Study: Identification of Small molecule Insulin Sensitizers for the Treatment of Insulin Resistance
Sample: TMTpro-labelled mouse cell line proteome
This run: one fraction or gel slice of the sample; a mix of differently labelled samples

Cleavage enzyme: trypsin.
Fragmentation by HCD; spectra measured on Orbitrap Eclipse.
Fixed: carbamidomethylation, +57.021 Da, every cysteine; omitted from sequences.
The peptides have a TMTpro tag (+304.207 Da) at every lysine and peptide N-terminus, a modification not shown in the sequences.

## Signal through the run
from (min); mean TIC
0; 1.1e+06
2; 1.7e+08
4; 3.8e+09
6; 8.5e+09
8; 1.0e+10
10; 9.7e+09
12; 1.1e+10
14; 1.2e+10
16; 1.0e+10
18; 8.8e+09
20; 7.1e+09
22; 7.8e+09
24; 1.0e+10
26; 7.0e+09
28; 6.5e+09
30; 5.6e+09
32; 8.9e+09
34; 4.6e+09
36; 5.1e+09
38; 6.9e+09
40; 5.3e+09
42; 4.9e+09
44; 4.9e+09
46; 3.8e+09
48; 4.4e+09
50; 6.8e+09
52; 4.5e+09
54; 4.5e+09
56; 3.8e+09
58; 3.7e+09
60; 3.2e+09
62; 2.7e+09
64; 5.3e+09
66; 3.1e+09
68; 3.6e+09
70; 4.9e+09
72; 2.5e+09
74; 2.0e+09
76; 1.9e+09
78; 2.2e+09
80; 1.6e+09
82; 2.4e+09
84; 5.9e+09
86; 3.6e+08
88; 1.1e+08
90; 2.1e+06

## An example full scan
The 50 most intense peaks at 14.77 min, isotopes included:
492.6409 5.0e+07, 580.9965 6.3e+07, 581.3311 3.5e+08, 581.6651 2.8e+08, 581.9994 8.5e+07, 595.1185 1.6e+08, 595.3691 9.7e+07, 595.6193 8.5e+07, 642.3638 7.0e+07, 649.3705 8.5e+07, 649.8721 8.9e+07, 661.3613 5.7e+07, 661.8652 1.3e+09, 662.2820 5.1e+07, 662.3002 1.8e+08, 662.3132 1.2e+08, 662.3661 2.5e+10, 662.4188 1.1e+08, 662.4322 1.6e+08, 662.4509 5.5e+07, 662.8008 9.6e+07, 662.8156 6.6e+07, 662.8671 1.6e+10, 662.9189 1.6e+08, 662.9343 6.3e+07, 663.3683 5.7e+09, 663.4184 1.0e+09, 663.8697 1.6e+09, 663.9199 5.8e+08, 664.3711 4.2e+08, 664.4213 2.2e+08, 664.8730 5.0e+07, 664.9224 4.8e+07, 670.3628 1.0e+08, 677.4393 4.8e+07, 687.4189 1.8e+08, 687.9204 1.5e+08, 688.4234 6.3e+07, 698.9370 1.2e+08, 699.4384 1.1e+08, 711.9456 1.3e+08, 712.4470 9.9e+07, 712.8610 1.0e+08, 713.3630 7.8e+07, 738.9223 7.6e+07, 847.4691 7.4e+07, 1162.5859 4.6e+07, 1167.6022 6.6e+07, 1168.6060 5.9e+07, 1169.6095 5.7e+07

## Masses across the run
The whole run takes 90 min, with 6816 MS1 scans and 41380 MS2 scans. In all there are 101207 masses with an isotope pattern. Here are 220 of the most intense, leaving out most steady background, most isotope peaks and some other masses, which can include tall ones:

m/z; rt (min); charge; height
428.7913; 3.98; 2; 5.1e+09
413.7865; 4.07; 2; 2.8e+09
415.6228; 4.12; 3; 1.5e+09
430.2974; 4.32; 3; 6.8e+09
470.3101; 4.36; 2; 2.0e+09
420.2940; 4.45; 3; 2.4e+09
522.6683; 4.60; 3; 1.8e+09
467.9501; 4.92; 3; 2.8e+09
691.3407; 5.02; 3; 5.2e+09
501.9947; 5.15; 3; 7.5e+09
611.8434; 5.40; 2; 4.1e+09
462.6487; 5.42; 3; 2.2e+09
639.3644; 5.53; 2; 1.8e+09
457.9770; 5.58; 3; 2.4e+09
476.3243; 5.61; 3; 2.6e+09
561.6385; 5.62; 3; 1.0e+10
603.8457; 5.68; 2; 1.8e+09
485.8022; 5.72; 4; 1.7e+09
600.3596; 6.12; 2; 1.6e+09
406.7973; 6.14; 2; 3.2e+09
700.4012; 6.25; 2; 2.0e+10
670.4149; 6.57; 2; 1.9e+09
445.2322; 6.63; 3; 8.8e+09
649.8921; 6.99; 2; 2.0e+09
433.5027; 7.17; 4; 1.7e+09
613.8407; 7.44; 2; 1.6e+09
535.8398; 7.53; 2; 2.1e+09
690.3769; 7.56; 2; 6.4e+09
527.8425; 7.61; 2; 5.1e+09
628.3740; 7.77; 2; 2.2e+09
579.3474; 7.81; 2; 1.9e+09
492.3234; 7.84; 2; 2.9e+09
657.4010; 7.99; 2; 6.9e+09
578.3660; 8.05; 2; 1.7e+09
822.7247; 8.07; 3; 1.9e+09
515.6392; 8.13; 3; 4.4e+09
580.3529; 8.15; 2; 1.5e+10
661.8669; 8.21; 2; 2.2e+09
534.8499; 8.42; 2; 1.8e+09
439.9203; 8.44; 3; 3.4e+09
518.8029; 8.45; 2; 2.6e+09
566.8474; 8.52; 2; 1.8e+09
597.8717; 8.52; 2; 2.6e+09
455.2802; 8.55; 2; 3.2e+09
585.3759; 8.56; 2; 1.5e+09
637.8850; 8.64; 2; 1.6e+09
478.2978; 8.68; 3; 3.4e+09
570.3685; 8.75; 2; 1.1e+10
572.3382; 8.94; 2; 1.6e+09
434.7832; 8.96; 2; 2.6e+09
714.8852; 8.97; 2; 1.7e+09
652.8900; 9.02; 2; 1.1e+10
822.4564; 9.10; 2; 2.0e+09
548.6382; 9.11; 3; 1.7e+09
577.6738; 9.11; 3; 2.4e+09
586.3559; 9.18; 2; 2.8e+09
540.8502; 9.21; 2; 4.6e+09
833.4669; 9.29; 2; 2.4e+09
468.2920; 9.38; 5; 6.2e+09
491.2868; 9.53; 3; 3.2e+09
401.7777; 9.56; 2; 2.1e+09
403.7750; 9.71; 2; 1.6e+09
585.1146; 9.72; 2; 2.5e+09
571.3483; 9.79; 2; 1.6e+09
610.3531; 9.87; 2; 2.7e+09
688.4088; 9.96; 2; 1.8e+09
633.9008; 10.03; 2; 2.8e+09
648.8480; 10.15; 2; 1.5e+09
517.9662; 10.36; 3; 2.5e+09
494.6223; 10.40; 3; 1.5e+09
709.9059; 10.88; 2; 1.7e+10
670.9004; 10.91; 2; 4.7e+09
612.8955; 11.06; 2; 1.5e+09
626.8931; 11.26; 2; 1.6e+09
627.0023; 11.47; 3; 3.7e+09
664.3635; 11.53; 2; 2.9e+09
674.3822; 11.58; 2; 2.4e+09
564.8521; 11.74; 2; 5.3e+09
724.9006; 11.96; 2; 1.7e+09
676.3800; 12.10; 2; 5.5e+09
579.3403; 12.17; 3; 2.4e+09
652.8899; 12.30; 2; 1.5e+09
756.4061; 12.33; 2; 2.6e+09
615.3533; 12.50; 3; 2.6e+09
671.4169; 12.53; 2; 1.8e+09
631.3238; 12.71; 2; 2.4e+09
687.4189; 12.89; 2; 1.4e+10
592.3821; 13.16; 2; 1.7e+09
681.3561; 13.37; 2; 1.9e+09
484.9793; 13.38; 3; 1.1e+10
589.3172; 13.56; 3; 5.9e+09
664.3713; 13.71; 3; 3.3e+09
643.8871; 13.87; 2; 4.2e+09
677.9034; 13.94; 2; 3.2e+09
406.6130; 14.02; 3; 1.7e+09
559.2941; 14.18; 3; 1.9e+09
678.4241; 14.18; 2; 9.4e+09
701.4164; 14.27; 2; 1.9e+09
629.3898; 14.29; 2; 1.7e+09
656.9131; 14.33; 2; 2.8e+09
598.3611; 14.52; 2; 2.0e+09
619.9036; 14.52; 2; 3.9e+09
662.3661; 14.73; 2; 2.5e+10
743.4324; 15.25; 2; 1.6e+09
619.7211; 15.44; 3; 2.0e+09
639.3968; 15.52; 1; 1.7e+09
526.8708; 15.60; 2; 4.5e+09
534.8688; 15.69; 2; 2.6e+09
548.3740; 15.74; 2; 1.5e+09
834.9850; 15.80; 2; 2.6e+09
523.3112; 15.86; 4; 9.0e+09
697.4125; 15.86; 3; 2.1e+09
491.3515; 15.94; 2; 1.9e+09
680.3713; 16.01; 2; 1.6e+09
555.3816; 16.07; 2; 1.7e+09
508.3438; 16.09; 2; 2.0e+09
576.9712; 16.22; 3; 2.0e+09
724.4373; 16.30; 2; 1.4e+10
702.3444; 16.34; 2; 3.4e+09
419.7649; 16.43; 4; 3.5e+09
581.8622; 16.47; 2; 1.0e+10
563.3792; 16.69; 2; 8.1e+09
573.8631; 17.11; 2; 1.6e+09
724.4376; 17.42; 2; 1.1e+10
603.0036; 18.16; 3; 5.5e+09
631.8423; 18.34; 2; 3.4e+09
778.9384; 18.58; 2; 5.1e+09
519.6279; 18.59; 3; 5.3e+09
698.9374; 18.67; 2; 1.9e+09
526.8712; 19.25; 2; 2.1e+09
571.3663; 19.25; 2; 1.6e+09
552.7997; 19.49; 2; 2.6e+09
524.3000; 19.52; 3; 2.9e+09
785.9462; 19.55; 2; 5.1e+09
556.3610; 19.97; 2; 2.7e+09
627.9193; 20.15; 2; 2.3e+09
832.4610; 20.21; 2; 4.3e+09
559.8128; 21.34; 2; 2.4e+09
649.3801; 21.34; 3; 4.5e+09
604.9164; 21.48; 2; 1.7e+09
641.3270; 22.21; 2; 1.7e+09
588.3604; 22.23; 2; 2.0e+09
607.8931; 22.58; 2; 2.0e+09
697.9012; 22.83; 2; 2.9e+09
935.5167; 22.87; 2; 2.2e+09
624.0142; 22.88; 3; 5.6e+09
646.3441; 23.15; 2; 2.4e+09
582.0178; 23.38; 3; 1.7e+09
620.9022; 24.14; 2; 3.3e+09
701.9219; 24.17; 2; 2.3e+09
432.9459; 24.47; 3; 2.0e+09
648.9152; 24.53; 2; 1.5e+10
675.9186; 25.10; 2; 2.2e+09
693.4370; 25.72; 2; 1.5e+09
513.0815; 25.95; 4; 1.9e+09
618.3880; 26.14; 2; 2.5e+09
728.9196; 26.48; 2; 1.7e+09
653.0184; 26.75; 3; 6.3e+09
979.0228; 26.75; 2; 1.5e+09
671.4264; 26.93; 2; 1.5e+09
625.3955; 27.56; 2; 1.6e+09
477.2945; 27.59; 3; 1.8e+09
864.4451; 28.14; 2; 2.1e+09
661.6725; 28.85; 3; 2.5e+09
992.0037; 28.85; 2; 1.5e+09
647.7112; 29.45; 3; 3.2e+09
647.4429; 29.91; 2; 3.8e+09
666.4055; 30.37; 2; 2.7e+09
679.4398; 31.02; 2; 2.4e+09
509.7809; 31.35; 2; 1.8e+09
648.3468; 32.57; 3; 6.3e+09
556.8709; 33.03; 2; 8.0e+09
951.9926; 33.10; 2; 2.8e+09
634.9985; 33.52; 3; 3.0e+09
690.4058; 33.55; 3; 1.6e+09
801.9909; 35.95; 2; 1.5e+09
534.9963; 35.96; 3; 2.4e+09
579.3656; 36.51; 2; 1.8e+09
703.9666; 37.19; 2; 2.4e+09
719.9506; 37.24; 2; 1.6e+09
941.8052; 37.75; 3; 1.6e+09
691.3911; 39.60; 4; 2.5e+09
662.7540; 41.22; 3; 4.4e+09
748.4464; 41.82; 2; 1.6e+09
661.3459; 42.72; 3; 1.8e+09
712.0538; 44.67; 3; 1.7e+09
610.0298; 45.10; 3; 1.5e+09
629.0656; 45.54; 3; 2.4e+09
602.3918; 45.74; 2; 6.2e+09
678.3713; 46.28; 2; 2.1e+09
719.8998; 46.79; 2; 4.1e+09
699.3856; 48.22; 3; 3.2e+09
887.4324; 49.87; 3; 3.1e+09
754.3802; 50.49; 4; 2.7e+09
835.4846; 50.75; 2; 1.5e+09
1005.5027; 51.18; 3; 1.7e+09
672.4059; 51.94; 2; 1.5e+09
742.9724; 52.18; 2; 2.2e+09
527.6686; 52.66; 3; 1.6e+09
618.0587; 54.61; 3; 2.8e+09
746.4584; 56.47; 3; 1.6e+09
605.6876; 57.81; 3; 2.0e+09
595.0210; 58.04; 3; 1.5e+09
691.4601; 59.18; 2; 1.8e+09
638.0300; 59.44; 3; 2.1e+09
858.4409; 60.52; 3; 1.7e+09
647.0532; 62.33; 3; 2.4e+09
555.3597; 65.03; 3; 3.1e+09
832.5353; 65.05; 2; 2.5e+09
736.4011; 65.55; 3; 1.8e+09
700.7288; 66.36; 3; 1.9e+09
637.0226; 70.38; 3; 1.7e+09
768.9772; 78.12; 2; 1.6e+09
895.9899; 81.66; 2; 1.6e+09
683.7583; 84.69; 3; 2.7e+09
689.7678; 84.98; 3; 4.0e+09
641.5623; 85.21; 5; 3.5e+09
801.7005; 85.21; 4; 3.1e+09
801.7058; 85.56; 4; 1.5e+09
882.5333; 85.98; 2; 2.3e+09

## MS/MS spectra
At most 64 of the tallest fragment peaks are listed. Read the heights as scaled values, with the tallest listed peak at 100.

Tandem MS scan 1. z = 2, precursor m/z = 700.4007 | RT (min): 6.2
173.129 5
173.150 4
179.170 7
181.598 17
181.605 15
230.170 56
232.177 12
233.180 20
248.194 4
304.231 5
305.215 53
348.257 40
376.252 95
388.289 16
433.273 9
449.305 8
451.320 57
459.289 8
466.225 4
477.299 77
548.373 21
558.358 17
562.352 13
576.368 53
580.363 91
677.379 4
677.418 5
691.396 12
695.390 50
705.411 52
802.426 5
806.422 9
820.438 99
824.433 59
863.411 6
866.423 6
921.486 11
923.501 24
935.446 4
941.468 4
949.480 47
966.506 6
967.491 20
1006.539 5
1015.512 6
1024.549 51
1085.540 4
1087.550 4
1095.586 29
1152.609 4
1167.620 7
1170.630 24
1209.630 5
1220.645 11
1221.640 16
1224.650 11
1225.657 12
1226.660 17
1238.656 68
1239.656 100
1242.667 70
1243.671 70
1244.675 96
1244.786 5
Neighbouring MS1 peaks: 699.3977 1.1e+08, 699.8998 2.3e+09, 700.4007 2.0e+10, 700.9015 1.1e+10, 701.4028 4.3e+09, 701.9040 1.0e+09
Top hit: ATVEDEK [confident]
Assigned peaks: 305.215 intact tag | 348.257 a1 | 376.252 b1 | 449.305 a2 | 451.320 y1 | 459.289 b2-H2O | 477.299 b2 | 548.373 a3 | 558.358 b3-H2O | 562.352 y2-H2O | 576.368 b3 | 580.363 y2 | 677.379 y3-H2O | 677.418 a4 | 691.396 p-H2O++ | 695.390 y3 | 705.411 b4 | 802.426 b5-H2O | 806.422 y4-H2O | 820.438 b5 | 824.433 y4 | 921.486 a6 | 923.501 y5 | 949.480 b6 | 1006.539 y6-H2O | 1024.549 y6

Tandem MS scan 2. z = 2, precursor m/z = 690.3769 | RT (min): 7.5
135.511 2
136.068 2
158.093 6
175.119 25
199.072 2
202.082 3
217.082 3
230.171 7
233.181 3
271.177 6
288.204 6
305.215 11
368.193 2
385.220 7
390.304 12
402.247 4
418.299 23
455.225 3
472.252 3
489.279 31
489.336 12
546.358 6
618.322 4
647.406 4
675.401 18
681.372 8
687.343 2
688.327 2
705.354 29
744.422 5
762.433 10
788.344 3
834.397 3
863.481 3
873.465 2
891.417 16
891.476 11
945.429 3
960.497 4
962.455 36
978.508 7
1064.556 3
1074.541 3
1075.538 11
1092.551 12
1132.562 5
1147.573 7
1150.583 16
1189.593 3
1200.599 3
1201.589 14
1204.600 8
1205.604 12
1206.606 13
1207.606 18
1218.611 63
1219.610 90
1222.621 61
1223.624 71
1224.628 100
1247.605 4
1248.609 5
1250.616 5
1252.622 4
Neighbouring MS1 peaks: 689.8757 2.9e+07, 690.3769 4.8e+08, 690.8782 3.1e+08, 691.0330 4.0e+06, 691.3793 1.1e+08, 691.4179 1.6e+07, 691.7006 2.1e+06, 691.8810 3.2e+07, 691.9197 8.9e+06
Top hit: LAGESESNLR [confident]
Assigned peaks: 158.093 y1-NH3 | 175.119 y1 | 271.177 y2-NH3 | 288.204 y2 | 305.215 intact tag | 385.220 y3-NH3 | 390.304 a1 | 402.247 y3 | 418.299 b1 | 472.252 y4-NH3 | 489.279 y4 | 489.336 b2 | 546.358 b3 | 618.322 y5 | 647.406 a4 | 675.401 b4 | 681.372 p-H2O++ | 687.343 y6-H2O | 688.327 y6-NH3 | 705.354 y6 | 744.422 b5-H2O | 762.433 b5 | 834.397 y7 | 863.481 a6 | 873.465 b6-H2O | 891.417 y8 | 891.476 b6 | 945.429 y9-NH3 | 960.497 b7-H2O | 962.455 y9 | 978.508 b7 | 1064.556 a8 | 1074.541 b8-H2O | 1092.551 b8

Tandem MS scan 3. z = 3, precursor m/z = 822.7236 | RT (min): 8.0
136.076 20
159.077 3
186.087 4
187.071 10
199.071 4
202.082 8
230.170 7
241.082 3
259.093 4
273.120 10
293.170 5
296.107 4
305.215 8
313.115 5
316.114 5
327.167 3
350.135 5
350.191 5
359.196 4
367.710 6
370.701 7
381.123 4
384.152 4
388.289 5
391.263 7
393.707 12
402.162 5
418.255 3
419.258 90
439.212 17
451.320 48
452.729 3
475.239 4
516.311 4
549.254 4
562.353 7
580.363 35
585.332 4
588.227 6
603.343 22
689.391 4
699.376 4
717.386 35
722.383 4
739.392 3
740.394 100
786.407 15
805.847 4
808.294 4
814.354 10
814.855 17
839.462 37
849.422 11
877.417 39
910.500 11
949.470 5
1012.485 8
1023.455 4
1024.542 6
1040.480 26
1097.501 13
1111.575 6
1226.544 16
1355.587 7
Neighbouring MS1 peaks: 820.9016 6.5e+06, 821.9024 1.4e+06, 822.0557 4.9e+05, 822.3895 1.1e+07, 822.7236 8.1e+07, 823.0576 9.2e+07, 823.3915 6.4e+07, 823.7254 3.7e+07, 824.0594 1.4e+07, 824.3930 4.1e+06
Top hit: NPSNCYGEESNAVCEK [confident]
Assigned peaks: 136.076 imm(Y) | 159.077 GE-CO internal | 186.087 NA internal | 187.071 GE internal | 202.082 SN internal | 241.082 EE-H2O internal | 259.093 EE internal | 273.120 SNA internal | 305.215 intact tag | 316.114 GEE internal | 350.135 YGE internal | 370.701 y3++ | 381.123 CYG internal | 391.263 a1 | 402.162 ESNA internal | 419.258 b1 | 451.320 y1 | 516.311 b2 | 562.353 y2-H2O | 580.363 y2 | 585.332 b3-H2O | 603.343 b3 | 689.391 a4 | 699.376 b4-H2O | 717.386 b4 | 722.383 y3-H2O | 740.394 y3 | 839.462 y4 | 849.422 a5 | 877.417 b5 | 910.500 y5 | 1012.485 a6 | 1023.455 b6-NH3 | 1024.542 y6 | 1040.480 b6 | 1097.501 b7 | 1111.575 y7 | 1226.544 b8 | 1355.587 b9

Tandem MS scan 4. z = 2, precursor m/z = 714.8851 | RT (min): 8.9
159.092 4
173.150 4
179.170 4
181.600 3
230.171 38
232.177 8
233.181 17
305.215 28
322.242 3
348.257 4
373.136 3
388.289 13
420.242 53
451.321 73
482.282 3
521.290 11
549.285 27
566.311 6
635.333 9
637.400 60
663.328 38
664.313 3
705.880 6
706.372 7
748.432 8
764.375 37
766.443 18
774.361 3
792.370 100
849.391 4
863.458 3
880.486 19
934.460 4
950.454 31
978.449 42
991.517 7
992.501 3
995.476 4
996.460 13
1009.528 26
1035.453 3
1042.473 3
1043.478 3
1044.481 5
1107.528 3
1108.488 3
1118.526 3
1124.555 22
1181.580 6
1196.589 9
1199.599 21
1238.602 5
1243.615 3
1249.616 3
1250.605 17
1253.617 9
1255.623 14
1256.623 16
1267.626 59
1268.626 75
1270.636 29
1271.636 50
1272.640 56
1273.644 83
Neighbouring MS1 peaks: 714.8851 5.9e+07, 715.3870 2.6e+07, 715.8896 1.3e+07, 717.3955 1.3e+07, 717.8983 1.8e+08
Top hit: DEEGGWK [likely]
Assigned peaks: 159.092 imm(W) | 305.215 intact tag | 373.136 EEGG internal | 420.242 b1 | 451.321 y1 | 521.290 a2 | 549.285 b2 | 637.400 y2 | 705.880 p-H2O++ | 706.372 p-NH3++ | 764.375 a5 | 774.361 b5-H2O | 792.370 b5 | 863.458 y5-NH3 | 880.486 y5 | 950.454 a6 | 978.449 b6 | 991.517 y6-H2O | 992.501 y6-NH3 | 1009.528 y6

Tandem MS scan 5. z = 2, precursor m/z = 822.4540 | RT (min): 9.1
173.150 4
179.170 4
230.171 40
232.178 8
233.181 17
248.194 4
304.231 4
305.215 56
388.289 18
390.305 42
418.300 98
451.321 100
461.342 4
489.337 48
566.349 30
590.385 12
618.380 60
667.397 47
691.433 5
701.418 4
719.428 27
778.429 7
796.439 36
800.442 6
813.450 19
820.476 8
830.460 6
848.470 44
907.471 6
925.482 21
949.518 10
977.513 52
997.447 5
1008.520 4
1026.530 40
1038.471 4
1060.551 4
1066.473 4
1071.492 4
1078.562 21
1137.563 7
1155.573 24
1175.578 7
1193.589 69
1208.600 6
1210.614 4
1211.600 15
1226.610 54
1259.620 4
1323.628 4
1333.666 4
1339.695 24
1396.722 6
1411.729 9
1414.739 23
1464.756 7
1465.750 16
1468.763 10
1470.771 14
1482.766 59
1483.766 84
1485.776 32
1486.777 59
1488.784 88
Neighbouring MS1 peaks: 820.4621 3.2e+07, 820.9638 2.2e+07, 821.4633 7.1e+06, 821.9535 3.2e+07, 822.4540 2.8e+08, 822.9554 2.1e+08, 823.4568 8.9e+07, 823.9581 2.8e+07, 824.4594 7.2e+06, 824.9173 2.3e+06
Top hit: LAETEETDK [confident]
Assigned peaks: 305.215 intact tag | 390.305 a1 | 418.300 b1 | 451.321 y1 | 461.342 a2 | 489.337 b2 | 566.349 y2 | 590.385 a3 | 618.380 b3 | 667.397 y3 | 691.433 a4 | 701.418 b4-H2O | 719.428 b4 | 778.429 y4-H2O | 796.439 y4 | 813.450 p-H2O++ | 820.476 a5 | 830.460 b5-H2O | 848.470 b5 | 907.471 y5-H2O | 925.482 y5 | 949.518 a6 | 977.513 b6 | 1008.520 y6-H2O | 1026.530 y6 | 1060.551 b7-H2O | 1078.562 b7 | 1137.563 y7-H2O | 1155.573 y7 | 1175.578 b8-H2O | 1193.589 b8 | 1208.600 y8-H2O | 1226.610 y8

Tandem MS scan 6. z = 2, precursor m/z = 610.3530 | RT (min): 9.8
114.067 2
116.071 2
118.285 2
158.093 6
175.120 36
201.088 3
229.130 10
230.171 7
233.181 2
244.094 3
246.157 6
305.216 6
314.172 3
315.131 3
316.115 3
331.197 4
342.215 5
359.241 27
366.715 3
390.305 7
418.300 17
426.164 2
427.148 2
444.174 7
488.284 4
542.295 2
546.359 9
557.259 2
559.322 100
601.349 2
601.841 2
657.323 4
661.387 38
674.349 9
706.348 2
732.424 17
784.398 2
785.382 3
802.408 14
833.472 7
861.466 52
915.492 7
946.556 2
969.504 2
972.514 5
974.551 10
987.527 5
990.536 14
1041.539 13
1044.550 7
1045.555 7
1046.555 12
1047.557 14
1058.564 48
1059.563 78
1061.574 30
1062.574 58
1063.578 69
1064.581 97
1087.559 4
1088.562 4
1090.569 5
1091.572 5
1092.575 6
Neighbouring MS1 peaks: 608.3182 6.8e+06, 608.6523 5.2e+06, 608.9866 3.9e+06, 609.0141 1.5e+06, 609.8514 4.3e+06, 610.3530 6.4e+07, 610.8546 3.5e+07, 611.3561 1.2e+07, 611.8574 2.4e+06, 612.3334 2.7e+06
Top hit: LQDAEIAR [confident]
Assigned peaks: 158.093 y1-NH3 | 175.120 y1 | 201.088 AE internal | 229.130 y2-NH3 | 244.094 QD internal | 246.157 y2 | 305.216 intact tag | 314.172 AEI internal | 315.131 QDA internal | 316.115 DAE internal | 342.215 y3-NH3 | 359.241 y3 | 390.305 a1 | 418.300 b1 | 444.174 QDAE internal | 488.284 y4 | 542.295 y5-NH3 | 546.359 b2 | 559.322 y5 | 601.349 p-H2O++ | 601.841 p-NH3++ | 657.323 y6-NH3 | 661.387 b3 | 674.349 y6 | 732.424 b4 | 784.398 y7-H2O | 785.382 y7-NH3 | 802.408 y7 | 833.472 a5 | 861.466 b5 | 946.556 a6 | 974.551 b6

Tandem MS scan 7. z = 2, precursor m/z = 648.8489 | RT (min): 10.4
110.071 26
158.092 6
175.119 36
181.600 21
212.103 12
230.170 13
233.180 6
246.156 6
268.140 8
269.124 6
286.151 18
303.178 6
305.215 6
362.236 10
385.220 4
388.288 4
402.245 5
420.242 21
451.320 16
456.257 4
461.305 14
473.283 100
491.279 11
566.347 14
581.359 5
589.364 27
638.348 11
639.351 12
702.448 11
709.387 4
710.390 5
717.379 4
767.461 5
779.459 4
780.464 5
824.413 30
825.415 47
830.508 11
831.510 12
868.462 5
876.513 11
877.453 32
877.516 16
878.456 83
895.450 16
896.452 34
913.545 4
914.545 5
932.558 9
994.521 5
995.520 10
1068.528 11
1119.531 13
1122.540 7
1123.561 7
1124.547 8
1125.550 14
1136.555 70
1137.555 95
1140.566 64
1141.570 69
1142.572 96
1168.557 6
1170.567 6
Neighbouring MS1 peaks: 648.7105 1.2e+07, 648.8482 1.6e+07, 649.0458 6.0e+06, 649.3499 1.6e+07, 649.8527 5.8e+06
Top hit: DAFADAVQR [confident]
Assigned peaks: 158.092 y1-NH3 | 175.119 y1 | 286.151 y2-NH3 | 303.178 y2 | 305.215 intact tag | 385.220 y3-NH3 | 402.245 y3 | 420.242 b1 | 456.257 y4-NH3 | 473.283 y4 | 491.279 b2 | 638.348 b3 | 709.387 b4 | 824.413 b5 | 877.453 y8 | 895.450 b6 | 994.521 b7
Likely co-fragmented peptide: GVQLQTHPNVDK [z=3] - 451.320 y1 | 461.305 b2 | 566.347 y2 | 589.364 b3 | 702.448 b4 | 779.459 y4 | 830.508 b5 | 876.513 y5

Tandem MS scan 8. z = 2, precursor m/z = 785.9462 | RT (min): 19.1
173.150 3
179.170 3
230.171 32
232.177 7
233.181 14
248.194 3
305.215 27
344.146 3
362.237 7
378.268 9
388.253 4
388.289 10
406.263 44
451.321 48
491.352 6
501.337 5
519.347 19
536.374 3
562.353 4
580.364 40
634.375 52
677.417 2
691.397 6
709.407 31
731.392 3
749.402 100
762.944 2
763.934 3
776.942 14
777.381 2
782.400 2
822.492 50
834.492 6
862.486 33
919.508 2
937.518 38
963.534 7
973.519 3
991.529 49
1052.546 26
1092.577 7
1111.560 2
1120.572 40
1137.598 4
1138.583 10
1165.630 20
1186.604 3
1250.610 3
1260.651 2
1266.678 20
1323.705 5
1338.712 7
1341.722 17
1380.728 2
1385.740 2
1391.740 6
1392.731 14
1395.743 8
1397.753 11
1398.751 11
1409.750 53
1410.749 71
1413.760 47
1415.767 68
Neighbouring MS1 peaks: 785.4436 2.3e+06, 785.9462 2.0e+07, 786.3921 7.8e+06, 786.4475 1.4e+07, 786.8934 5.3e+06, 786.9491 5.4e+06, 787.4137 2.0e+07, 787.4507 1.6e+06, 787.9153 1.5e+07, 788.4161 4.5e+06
Top hit: TIDDLEEK [confident]
Assigned peaks: 305.215 intact tag | 344.146 IDD internal | 378.268 a1 | 406.263 b1 | 451.321 y1 | 491.352 a2 | 501.337 b2-H2O | 519.347 b2 | 562.353 y2-H2O | 580.364 y2 | 634.375 b3 | 691.397 y3-H2O | 709.407 y3 | 731.392 b4-H2O | 749.402 b4 | 776.942 p-H2O++ | 822.492 y4 | 834.492 a5 | 862.486 b5 | 919.508 y5-H2O | 937.518 y5 | 963.534 a6 | 973.519 b6-H2O | 991.529 b6 | 1052.546 y6 | 1092.577 a7 | 1120.572 b7 | 1165.630 y7

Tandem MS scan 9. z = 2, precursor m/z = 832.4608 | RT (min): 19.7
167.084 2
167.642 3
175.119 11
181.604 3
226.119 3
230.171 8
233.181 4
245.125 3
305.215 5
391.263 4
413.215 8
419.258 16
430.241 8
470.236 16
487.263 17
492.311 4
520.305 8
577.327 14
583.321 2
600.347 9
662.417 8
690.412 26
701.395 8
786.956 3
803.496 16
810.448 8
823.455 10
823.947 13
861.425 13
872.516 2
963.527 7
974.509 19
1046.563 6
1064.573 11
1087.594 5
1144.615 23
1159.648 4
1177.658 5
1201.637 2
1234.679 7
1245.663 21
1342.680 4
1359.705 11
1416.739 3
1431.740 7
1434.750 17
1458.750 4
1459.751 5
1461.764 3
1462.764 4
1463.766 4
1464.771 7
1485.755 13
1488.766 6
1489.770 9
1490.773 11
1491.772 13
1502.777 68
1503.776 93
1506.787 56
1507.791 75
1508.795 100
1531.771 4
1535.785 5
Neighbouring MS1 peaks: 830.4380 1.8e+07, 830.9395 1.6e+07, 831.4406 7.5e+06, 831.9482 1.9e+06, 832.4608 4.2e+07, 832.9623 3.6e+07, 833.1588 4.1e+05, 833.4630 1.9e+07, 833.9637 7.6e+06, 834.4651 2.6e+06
Top hit: NTGIICTIGPASR [confident]
Assigned peaks: 175.119 y1 | 226.119 GPA internal | 245.125 y2-NH3 | 305.215 intact tag | 391.263 a1 | 413.215 y4-NH3 | 419.258 b1 | 430.241 y4 | 470.236 y5-NH3 | 487.263 y5 | 492.311 a2 | 520.305 b2 | 577.327 b3 | 583.321 y6-NH3 | 600.347 y6 | 662.417 a4 | 690.412 b4 | 701.395 y7 | 803.496 b5 | 823.455 p-H2O++ | 823.947 p-NH3++ | 861.425 y8 | 963.527 b6 | 974.509 y9 | 1046.563 b7-H2O | 1064.573 b7 | 1087.594 y10 | 1144.615 y11 | 1159.648 b8-H2O | 1177.658 b8 | 1234.679 b9 | 1245.663 y12

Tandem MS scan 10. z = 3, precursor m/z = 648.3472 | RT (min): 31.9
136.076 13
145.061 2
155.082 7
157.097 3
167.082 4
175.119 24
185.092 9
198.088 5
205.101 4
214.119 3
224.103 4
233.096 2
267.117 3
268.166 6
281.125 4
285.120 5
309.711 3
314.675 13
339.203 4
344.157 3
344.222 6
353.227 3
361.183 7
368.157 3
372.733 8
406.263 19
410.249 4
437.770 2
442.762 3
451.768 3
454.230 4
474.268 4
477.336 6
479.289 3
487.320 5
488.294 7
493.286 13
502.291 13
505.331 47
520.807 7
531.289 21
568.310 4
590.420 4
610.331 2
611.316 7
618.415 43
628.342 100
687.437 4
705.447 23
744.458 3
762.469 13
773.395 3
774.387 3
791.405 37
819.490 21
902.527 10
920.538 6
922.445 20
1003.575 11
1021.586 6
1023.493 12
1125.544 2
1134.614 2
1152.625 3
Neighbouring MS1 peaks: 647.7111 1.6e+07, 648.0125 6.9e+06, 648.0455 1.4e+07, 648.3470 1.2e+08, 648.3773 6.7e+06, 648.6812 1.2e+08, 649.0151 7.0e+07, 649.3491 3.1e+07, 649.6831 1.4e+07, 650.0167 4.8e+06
Top hit: TVLSGGTTMYPGIADR [possible]; TVLSGGTTMYPGLADR [possible]
Mass alone cannot separate the I and L versions.
Assigned peaks for the leading candidate: 136.076 imm(Y) | 145.061 SG internal | 155.082 PG internal | 175.119 y1 | 205.101 TM-CO internal | 233.096 TM internal | 268.166 PGI internal | 314.675 y6++ | 339.203 PGIA internal | 344.157 y3-NH3 | 361.183 y3 | 406.263 b1 | 454.230 PGIAD internal | 474.268 y4 | 477.336 a2 | 487.320 b2-H2O | 505.331 b2 | 531.289 y5 | 590.420 a3 | 610.331 y6-H2O | 611.316 y6-NH3 | 618.415 b3 | 628.342 y6 | 687.437 b4-H2O | 705.447 b4 | 744.458 b5-H2O | 762.469 b5 | 773.395 y7-H2O | 791.405 y7 | 819.490 b6 | 902.527 b7-H2O | 920.538 b7 | 922.445 y8 | 1003.575 b8-H2O | 1021.586 b8 | 1023.493 y9 | 1134.614 b9-H2O | 1152.625 b9

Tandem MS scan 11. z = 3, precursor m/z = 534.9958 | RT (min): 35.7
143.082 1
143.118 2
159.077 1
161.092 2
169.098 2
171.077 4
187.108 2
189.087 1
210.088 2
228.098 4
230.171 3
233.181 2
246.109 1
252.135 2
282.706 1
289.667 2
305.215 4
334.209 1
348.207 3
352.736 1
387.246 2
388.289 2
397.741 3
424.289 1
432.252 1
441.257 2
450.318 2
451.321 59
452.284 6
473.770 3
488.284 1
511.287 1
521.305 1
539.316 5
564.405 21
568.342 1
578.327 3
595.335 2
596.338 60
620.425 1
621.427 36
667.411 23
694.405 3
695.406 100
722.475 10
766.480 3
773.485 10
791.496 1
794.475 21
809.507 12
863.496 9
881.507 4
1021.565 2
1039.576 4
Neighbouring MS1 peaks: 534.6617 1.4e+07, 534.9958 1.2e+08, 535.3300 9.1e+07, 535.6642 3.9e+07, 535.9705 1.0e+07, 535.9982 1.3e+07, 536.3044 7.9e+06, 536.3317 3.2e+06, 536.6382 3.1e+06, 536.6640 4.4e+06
Top hit: FSGVVSTGLK [confident]
Assigned peaks: 159.077 TG internal | 161.092 ST-CO internal | 169.098 VS-H2O internal | 171.077 ST-H2O internal | 187.108 VS internal | 189.087 ST internal | 228.098 STG-H2O internal | 246.109 STG internal | 282.706 y2++ | 305.215 intact tag | 352.736 y4-H2O++ | 424.289 a1 | 451.321 y1 | 452.284 b1 | 521.305 b2-H2O | 539.316 b2 | 564.405 y2 | 568.342 a3 | 578.327 b3-H2O | 596.338 b3 | 621.427 y3 | 667.411 a4 | 695.406 b4 | 722.475 y4 | 766.480 a5 | 791.496 y5-H2O | 794.475 b5 | 809.507 y5 | 863.496 b6-H2O | 881.507 b6 | 1021.565 b8-H2O | 1039.576 b8

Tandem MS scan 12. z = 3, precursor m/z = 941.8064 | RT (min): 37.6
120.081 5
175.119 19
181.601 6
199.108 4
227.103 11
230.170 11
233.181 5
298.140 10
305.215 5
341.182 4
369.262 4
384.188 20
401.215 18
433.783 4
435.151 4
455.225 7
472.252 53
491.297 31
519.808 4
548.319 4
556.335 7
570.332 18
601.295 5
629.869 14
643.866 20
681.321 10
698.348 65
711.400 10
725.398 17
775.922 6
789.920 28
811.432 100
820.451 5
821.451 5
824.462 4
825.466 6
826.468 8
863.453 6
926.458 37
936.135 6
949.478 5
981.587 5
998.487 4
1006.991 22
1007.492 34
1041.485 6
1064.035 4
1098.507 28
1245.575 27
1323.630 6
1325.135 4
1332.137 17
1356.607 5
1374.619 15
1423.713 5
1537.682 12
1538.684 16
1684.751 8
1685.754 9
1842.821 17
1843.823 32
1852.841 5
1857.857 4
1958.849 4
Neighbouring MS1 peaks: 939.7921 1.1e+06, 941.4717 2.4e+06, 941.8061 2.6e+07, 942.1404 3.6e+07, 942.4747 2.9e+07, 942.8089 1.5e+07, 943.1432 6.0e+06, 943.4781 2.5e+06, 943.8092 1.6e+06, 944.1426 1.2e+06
Top hit: KEDGTFYEFGDDIPEAPER [confident]
Assigned peaks: 120.081 imm(F) | 175.119 y1 | 199.108 PE-CO internal | 227.103 PE internal | 298.140 PEA internal | 305.215 intact tag | 369.262 b1++ | 384.188 y3-NH3 | 401.215 y3 | 433.783 b2++ | 435.151 FGDD internal | 455.225 y4-NH3 | 472.252 y4 | 491.297 b3++ | 519.808 b4++ | 570.332 b5++ | 601.295 y5 | 643.866 b6++ | 681.321 y6-NH3 | 698.348 y6 | 725.398 b7++ | 789.920 b8++ | 811.432 y7 | 863.453 b9++ | 926.458 y8 | 936.135 p-NH3+++ | 949.478 b11++ | 981.587 b3 | 998.487 b12-NH3++ | 1006.991 b12++ | 1007.492 b12++ 13C | 1041.485 y9 | 1098.507 y10 | 1245.575 y11 | 1356.607 y12-H2O | 1374.619 y12 | 1537.682 y13 | 1538.684 y13 13C | 1684.751 y14 | 1685.754 y14 13C | 1842.821 y16 | 1843.823 y16 13C

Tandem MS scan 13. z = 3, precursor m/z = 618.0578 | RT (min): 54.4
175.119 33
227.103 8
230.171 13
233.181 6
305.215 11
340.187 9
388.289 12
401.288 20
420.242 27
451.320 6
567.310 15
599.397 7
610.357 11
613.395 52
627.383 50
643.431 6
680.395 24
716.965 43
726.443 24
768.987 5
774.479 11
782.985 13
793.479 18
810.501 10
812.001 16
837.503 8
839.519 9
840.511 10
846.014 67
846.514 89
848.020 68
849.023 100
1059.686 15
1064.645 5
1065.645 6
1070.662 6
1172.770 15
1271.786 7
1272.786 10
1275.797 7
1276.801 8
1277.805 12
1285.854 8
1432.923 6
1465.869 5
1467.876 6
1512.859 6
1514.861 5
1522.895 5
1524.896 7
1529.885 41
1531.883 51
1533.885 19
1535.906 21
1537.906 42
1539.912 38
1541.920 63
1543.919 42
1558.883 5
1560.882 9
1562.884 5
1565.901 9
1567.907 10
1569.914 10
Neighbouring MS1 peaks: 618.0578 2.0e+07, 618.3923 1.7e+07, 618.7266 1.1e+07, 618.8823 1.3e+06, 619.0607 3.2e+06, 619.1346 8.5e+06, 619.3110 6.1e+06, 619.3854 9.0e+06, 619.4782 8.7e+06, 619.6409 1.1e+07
Top hit: DFLLKPELLR [confident]
Assigned peaks: 175.119 y1 | 305.215 intact tag | 340.187 PEL internal | 401.288 y3 | 420.242 b1 | 567.310 b2 | 610.357 y5-NH3 | 613.395 b5++ | 627.383 y5 | 643.431 y8++ | 680.395 b3 | 716.965 y9++ | 726.443 b7++ | 774.479 b8-NH3++ | 782.985 b8++ | 793.479 b4 | 839.519 b9++ | 1059.686 y6 | 1172.770 y7 | 1285.854 y8 | 1432.923 y9

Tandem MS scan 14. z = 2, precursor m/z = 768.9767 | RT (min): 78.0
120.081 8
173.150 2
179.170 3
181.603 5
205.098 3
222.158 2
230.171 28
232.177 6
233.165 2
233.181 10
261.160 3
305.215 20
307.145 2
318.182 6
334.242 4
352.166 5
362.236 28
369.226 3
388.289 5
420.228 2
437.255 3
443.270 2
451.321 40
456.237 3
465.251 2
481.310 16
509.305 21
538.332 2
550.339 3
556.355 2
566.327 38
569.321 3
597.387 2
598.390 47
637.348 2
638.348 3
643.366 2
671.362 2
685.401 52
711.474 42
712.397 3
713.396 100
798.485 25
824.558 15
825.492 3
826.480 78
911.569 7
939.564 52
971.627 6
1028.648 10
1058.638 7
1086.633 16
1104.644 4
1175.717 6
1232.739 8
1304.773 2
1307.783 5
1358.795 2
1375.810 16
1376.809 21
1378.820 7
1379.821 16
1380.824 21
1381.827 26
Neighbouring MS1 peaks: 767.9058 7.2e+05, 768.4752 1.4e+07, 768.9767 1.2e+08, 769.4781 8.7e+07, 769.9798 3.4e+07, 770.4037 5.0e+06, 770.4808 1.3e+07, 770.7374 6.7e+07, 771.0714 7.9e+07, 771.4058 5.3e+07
Top hit: GFGFILFK [confident]
Assigned peaks: 120.081 imm(F) | 205.098 FG internal | 233.165 FI-CO internal | 261.160 FI internal | 305.215 intact tag | 318.182 GFI internal | 334.242 a1 | 352.166 FGF internal | 362.236 b1 | 451.321 y1 | 465.251 FGFI internal | 481.310 a2 | 509.305 b2 | 538.332 a3 | 566.327 b3 | 598.390 y2 | 685.401 a4 | 711.474 y3 | 713.396 b4 | 798.485 a5 | 824.558 y4 | 826.480 b5 | 911.569 a6 | 939.564 b6 | 971.627 y5 | 1028.648 y6 | 1058.638 a7 | 1086.633 b7 | 1175.717 y7

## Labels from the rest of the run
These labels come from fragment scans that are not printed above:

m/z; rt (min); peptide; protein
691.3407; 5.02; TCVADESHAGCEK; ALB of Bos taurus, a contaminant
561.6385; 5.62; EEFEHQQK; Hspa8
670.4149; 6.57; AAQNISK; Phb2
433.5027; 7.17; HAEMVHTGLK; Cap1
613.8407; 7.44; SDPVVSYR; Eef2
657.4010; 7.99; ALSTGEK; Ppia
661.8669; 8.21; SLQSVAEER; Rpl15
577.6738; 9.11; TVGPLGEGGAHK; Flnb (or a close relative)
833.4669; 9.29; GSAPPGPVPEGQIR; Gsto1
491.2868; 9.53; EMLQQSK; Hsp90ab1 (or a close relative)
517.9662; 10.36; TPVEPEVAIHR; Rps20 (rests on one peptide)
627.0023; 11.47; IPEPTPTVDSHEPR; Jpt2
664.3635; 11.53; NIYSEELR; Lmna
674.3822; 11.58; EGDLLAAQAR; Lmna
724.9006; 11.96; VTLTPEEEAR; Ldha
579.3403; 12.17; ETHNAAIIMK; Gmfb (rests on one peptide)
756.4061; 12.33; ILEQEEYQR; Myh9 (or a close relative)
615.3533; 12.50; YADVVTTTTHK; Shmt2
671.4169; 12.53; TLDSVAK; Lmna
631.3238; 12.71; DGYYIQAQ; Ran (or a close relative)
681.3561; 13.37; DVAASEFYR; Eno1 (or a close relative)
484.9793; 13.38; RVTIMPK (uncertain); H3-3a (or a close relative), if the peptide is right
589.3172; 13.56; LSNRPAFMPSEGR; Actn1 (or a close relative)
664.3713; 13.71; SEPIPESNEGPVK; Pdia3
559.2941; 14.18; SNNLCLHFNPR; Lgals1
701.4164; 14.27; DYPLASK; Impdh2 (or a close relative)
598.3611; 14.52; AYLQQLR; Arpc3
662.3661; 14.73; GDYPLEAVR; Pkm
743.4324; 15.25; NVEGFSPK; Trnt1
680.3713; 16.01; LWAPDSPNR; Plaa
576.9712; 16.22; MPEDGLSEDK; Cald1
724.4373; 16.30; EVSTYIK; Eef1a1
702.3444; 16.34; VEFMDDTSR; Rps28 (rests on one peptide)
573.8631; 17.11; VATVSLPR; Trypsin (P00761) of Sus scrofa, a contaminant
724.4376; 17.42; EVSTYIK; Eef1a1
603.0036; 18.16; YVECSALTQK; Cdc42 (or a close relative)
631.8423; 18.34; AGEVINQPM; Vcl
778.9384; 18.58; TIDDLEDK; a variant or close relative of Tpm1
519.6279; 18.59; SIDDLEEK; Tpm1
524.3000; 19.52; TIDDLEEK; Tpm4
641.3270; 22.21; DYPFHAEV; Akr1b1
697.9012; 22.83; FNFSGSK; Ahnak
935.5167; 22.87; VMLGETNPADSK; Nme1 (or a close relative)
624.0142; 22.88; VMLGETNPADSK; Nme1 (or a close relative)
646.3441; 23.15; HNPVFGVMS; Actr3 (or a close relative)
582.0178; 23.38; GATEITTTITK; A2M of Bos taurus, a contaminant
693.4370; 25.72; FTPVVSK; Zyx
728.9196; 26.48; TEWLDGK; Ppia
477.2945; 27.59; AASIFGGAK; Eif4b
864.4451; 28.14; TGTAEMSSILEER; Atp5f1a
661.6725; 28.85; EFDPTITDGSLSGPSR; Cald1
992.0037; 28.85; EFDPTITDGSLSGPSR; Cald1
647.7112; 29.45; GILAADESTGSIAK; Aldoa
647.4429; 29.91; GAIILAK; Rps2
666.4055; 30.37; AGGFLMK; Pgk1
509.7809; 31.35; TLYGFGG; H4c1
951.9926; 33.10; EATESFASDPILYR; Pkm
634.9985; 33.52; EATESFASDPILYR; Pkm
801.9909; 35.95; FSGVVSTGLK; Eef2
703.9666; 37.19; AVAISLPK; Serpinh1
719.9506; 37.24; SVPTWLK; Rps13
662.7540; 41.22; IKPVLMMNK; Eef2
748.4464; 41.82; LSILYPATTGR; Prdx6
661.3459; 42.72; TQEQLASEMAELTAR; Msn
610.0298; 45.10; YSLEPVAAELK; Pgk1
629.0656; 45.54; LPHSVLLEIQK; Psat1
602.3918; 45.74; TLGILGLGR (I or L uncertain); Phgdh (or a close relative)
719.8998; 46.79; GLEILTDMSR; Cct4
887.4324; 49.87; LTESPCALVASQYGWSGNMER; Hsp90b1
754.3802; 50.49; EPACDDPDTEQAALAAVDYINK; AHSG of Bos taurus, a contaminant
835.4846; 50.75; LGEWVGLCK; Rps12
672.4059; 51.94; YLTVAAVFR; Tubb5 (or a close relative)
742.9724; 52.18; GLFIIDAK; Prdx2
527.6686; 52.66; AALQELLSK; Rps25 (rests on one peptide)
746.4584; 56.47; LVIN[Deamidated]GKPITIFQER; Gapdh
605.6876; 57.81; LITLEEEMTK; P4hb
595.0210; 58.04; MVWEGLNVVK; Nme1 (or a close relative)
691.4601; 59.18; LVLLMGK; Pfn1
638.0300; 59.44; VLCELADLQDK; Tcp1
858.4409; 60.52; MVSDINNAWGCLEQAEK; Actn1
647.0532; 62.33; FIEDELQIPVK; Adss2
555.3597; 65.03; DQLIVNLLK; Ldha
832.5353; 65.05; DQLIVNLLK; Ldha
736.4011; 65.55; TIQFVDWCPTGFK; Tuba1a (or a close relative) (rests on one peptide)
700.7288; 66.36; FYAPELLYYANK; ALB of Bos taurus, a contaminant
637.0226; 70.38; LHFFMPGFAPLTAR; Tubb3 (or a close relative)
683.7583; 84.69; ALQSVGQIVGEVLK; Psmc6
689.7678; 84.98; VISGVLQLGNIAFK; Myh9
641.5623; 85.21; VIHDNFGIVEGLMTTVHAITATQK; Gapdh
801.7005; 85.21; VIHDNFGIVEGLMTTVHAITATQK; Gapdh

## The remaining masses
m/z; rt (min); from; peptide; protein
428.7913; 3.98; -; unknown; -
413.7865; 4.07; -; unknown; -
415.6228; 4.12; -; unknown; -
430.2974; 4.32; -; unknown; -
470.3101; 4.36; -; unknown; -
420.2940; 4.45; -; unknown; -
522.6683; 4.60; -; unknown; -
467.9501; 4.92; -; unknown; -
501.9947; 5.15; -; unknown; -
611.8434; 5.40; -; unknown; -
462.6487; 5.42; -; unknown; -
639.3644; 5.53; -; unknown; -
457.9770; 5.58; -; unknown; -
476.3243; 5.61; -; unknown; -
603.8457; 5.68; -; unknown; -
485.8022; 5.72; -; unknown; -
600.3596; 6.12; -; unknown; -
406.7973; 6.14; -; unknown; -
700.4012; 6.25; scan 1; ATVEDEK; Hspa8
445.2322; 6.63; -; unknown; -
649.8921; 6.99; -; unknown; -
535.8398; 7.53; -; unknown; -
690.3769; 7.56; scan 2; LAGESESNLR; Vcp
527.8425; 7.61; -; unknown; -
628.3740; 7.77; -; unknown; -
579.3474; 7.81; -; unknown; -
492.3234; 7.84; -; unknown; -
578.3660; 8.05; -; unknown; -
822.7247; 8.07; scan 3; NPSNCYGEESNAVCEK; A2M of Bos taurus, a contaminant
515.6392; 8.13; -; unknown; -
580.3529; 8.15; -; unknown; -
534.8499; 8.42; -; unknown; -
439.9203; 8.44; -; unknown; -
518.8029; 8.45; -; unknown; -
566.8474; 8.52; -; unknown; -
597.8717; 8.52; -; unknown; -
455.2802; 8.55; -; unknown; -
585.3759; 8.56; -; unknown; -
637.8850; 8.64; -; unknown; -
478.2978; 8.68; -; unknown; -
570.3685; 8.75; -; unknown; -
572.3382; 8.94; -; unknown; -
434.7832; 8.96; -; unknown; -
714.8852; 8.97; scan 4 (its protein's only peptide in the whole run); DEEGGWK (uncertain); Gmnc, if the peptide is right (rests on one peptide)
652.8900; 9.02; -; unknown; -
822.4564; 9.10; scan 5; LAETEETDK; Tfrc
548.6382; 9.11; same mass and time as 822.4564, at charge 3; LAETEETDK; Tfrc
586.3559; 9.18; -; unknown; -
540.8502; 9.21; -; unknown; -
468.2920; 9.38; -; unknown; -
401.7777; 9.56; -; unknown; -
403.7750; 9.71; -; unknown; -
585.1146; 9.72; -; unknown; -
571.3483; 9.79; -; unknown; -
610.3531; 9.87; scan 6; LQDAEIAR; S100a6
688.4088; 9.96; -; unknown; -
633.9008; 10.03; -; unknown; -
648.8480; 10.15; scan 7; DAFADAVQR; Khsrp
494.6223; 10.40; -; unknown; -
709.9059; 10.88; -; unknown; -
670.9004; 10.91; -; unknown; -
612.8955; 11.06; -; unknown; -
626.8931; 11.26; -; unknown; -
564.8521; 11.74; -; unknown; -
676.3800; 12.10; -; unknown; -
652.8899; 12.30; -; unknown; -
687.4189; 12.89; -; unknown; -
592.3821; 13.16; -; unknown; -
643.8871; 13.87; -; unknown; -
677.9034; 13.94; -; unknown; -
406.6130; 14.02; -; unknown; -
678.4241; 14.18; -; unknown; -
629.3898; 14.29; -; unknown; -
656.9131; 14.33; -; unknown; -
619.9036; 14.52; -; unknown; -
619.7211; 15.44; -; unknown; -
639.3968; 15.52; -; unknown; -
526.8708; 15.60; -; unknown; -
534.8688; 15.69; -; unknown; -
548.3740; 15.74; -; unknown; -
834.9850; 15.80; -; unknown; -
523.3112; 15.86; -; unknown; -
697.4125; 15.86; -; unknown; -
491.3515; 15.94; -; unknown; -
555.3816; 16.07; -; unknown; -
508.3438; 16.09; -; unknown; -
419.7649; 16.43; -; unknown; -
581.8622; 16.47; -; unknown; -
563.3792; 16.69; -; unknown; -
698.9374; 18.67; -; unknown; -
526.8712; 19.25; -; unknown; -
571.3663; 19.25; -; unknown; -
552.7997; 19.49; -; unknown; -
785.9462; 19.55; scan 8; TIDDLEEK; Tpm4
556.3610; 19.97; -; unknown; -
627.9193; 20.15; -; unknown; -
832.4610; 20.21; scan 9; NTGIICTIGPASR; Pkm
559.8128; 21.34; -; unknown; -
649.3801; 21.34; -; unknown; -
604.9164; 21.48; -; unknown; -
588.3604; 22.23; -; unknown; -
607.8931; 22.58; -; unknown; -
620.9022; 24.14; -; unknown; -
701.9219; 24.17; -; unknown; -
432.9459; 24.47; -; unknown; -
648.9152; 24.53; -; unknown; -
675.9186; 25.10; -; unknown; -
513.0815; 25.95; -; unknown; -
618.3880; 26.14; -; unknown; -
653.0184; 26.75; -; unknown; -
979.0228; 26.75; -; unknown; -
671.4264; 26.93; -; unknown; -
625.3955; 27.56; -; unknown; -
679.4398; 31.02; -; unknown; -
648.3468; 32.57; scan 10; TVLSGGTTMYPGIADR (I or L uncertain); Actg1 (or a close relative)
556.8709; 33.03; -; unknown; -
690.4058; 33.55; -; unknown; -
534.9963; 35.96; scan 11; FSGVVSTGLK; Eef2
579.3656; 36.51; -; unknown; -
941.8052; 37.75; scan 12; KEDGTFYEFGDDIPEAPER; Nars1
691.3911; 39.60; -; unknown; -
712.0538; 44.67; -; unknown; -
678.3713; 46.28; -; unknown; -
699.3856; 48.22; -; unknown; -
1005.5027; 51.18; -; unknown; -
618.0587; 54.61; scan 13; DFLLKPELLR; Ddx39a (or a close relative)
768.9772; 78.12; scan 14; GFGFILFK; Hnrnpab
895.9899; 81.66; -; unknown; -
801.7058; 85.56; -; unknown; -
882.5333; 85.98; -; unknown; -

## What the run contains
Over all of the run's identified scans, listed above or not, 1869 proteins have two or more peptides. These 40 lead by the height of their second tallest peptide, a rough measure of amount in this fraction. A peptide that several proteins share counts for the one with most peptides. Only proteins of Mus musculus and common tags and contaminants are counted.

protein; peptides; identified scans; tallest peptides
Heat shock cognate 71 kDa protein (Hspa8, P63017); 22; 54; 2.0e+10 1.0e+10 4.4e+09
Actin, cytoplasmic 2 (Actg1, P63260); 26; 67; 1.7e+10 6.3e+09 1.1e+09
Tropomyosin 1, alpha (Tpm1, F8WID5); 13; 29; 5.3e+09 5.1e+09 1.1e+09
Pyruvate kinase PKM (Pkm, P52480); 38; 91; 2.5e+10 4.3e+09 3.0e+09
Myosin-9 (Myh9, Q8VDD5); 50; 119; 4.0e+09 2.6e+09 1.4e+09
Elongation factor 2 (Eef2, P58252); 40; 85; 4.4e+09 2.4e+09 1.6e+09
Prelamin-A/C (Lmna, P48678); 15; 26; 2.9e+09 2.4e+09 1.8e+09
GTP-binding nuclear protein Ran (Ran, P62827); 7; 12; 2.8e+09 2.4e+09 3.9e+08
AHNAK nucleoprotein (Ahnak, E9Q616); 69; 123; 2.9e+09 2.3e+09 1.3e+09
Caldesmon 1 (Cald1, E9QA16); 8; 32; 2.5e+09 2.0e+09 6.5e+08
Albumin (ALB, P02769, Bos taurus), a common contaminant; 31; 50; 5.2e+09 1.9e+09 1.3e+09
Alpha-actinin-1 (Actn1, Q7TPR4); 33; 98; 5.9e+09 1.7e+09 1.3e+09
Alpha-2-macroglobulin (A2M, Q7SIH1, Bos taurus), a common contaminant; 42; 67; 1.9e+09 1.7e+09 6.4e+08
L-lactate dehydrogenase A chain (Ldha, P06151); 17; 56; 3.1e+09 1.7e+09 9.7e+08
Peptidyl-prolyl cis-trans isomerase A (Ppia, P17742); 14; 40; 6.9e+09 1.7e+09 9.1e+08
Glyceraldehyde-3-phosphate dehydrogenase (Gapdh, P16858); 32; 71; 3.5e+09 1.6e+09 1.0e+09
Heterogeneous nuclear ribonucleoprotein A/B (Hnrnpab, Q99020); 13; 24; 1.8e+09 1.6e+09 6.6e+08
Tubulin beta-5 chain (Tubb5, P99024); 35; 139; 3.2e+09 1.5e+09 1.2e+09
Protein disulfide-isomerase (P4hb, P09103); 16; 57; 2.0e+09 1.5e+09 1.3e+09
Nucleoside diphosphate kinase A (Nme1, P15532); 9; 31; 5.6e+09 1.5e+09 7.6e+07
Phosphoglycerate kinase 1 (Pgk1, P09411); 14; 27; 2.7e+09 1.5e+09 1.3e+08
Cell division control protein 42 homolog (Cdc42, P60766); 6; 23; 5.5e+09 1.4e+09 3.5e+08
Endoplasmin (Hsp90b1, P08113); 25; 83; 3.1e+09 1.3e+09 1.0e+09
Transgelin-2 (Tagln2, Q9WVA4); 11; 21; 1.4e+09 1.3e+09 3.9e+08
Clathrin light chain A (Clta, O08585); 2; 3; 1.4e+09 1.3e+09
Histone H4 (H4c1, P62806); 7; 11; 1.8e+09 1.2e+09 1.9e+08
Filamin-B (Flnb, Q80X90); 41; 64; 2.4e+09 1.1e+09 8.1e+08
Moesin (Msn, P26041); 17; 42; 1.8e+09 1.1e+09 5.4e+08
Asparagine--tRNA ligase, cytoplasmic (Nars1, Q8BP47); 10; 18; 1.6e+09 1.1e+09 3.3e+08
Cathepsin B (Ctsb, P10605); 9; 18; 1.1e+09 1.1e+09 6.2e+08
Alpha-2-HS-glycoprotein (AHSG, P12763, Bos taurus), a common contaminant; 13; 45; 2.7e+09 1.0e+09 6.8e+08
T-complex protein 1 subunit theta (Cct8, P42932); 17; 36; 1.2e+09 1.0e+09 3.7e+08
Transferrin receptor protein 1 (Tfrc, Q62351); 17; 26; 2.0e+09 1.0e+09 5.2e+08
Integrin beta-1 (Itgb1, P09055); 12; 18; 1.1e+09 1.0e+09 9.4e+07
Stress-70 protein, mitochondrial (Hspa9, P38647); 16; 27; 1.1e+09 9.7e+08 9.2e+08
Alpha-enolase (Eno1, P17182); 24; 49; 1.9e+09 9.5e+08 5.2e+08
Aldo-keto reductase family 1 member B1 (Akr1b1, P45376); 11; 18; 1.7e+09 9.5e+08 1.5e+08
Inorganic pyrophosphatase (Ppa1, Q9D819); 7; 10; 1.1e+09 9.3e+08 1.8e+08
14-3-3 protein zeta/delta (Ywhaz, P63101); 14; 19; 1.4e+09 9.1e+08 2.2e+07
26S proteasome non-ATPase regulatory subunit 2 (Psmd2, Q8VDM4); 18; 30; 9.7e+08 8.3e+08 7.8e+08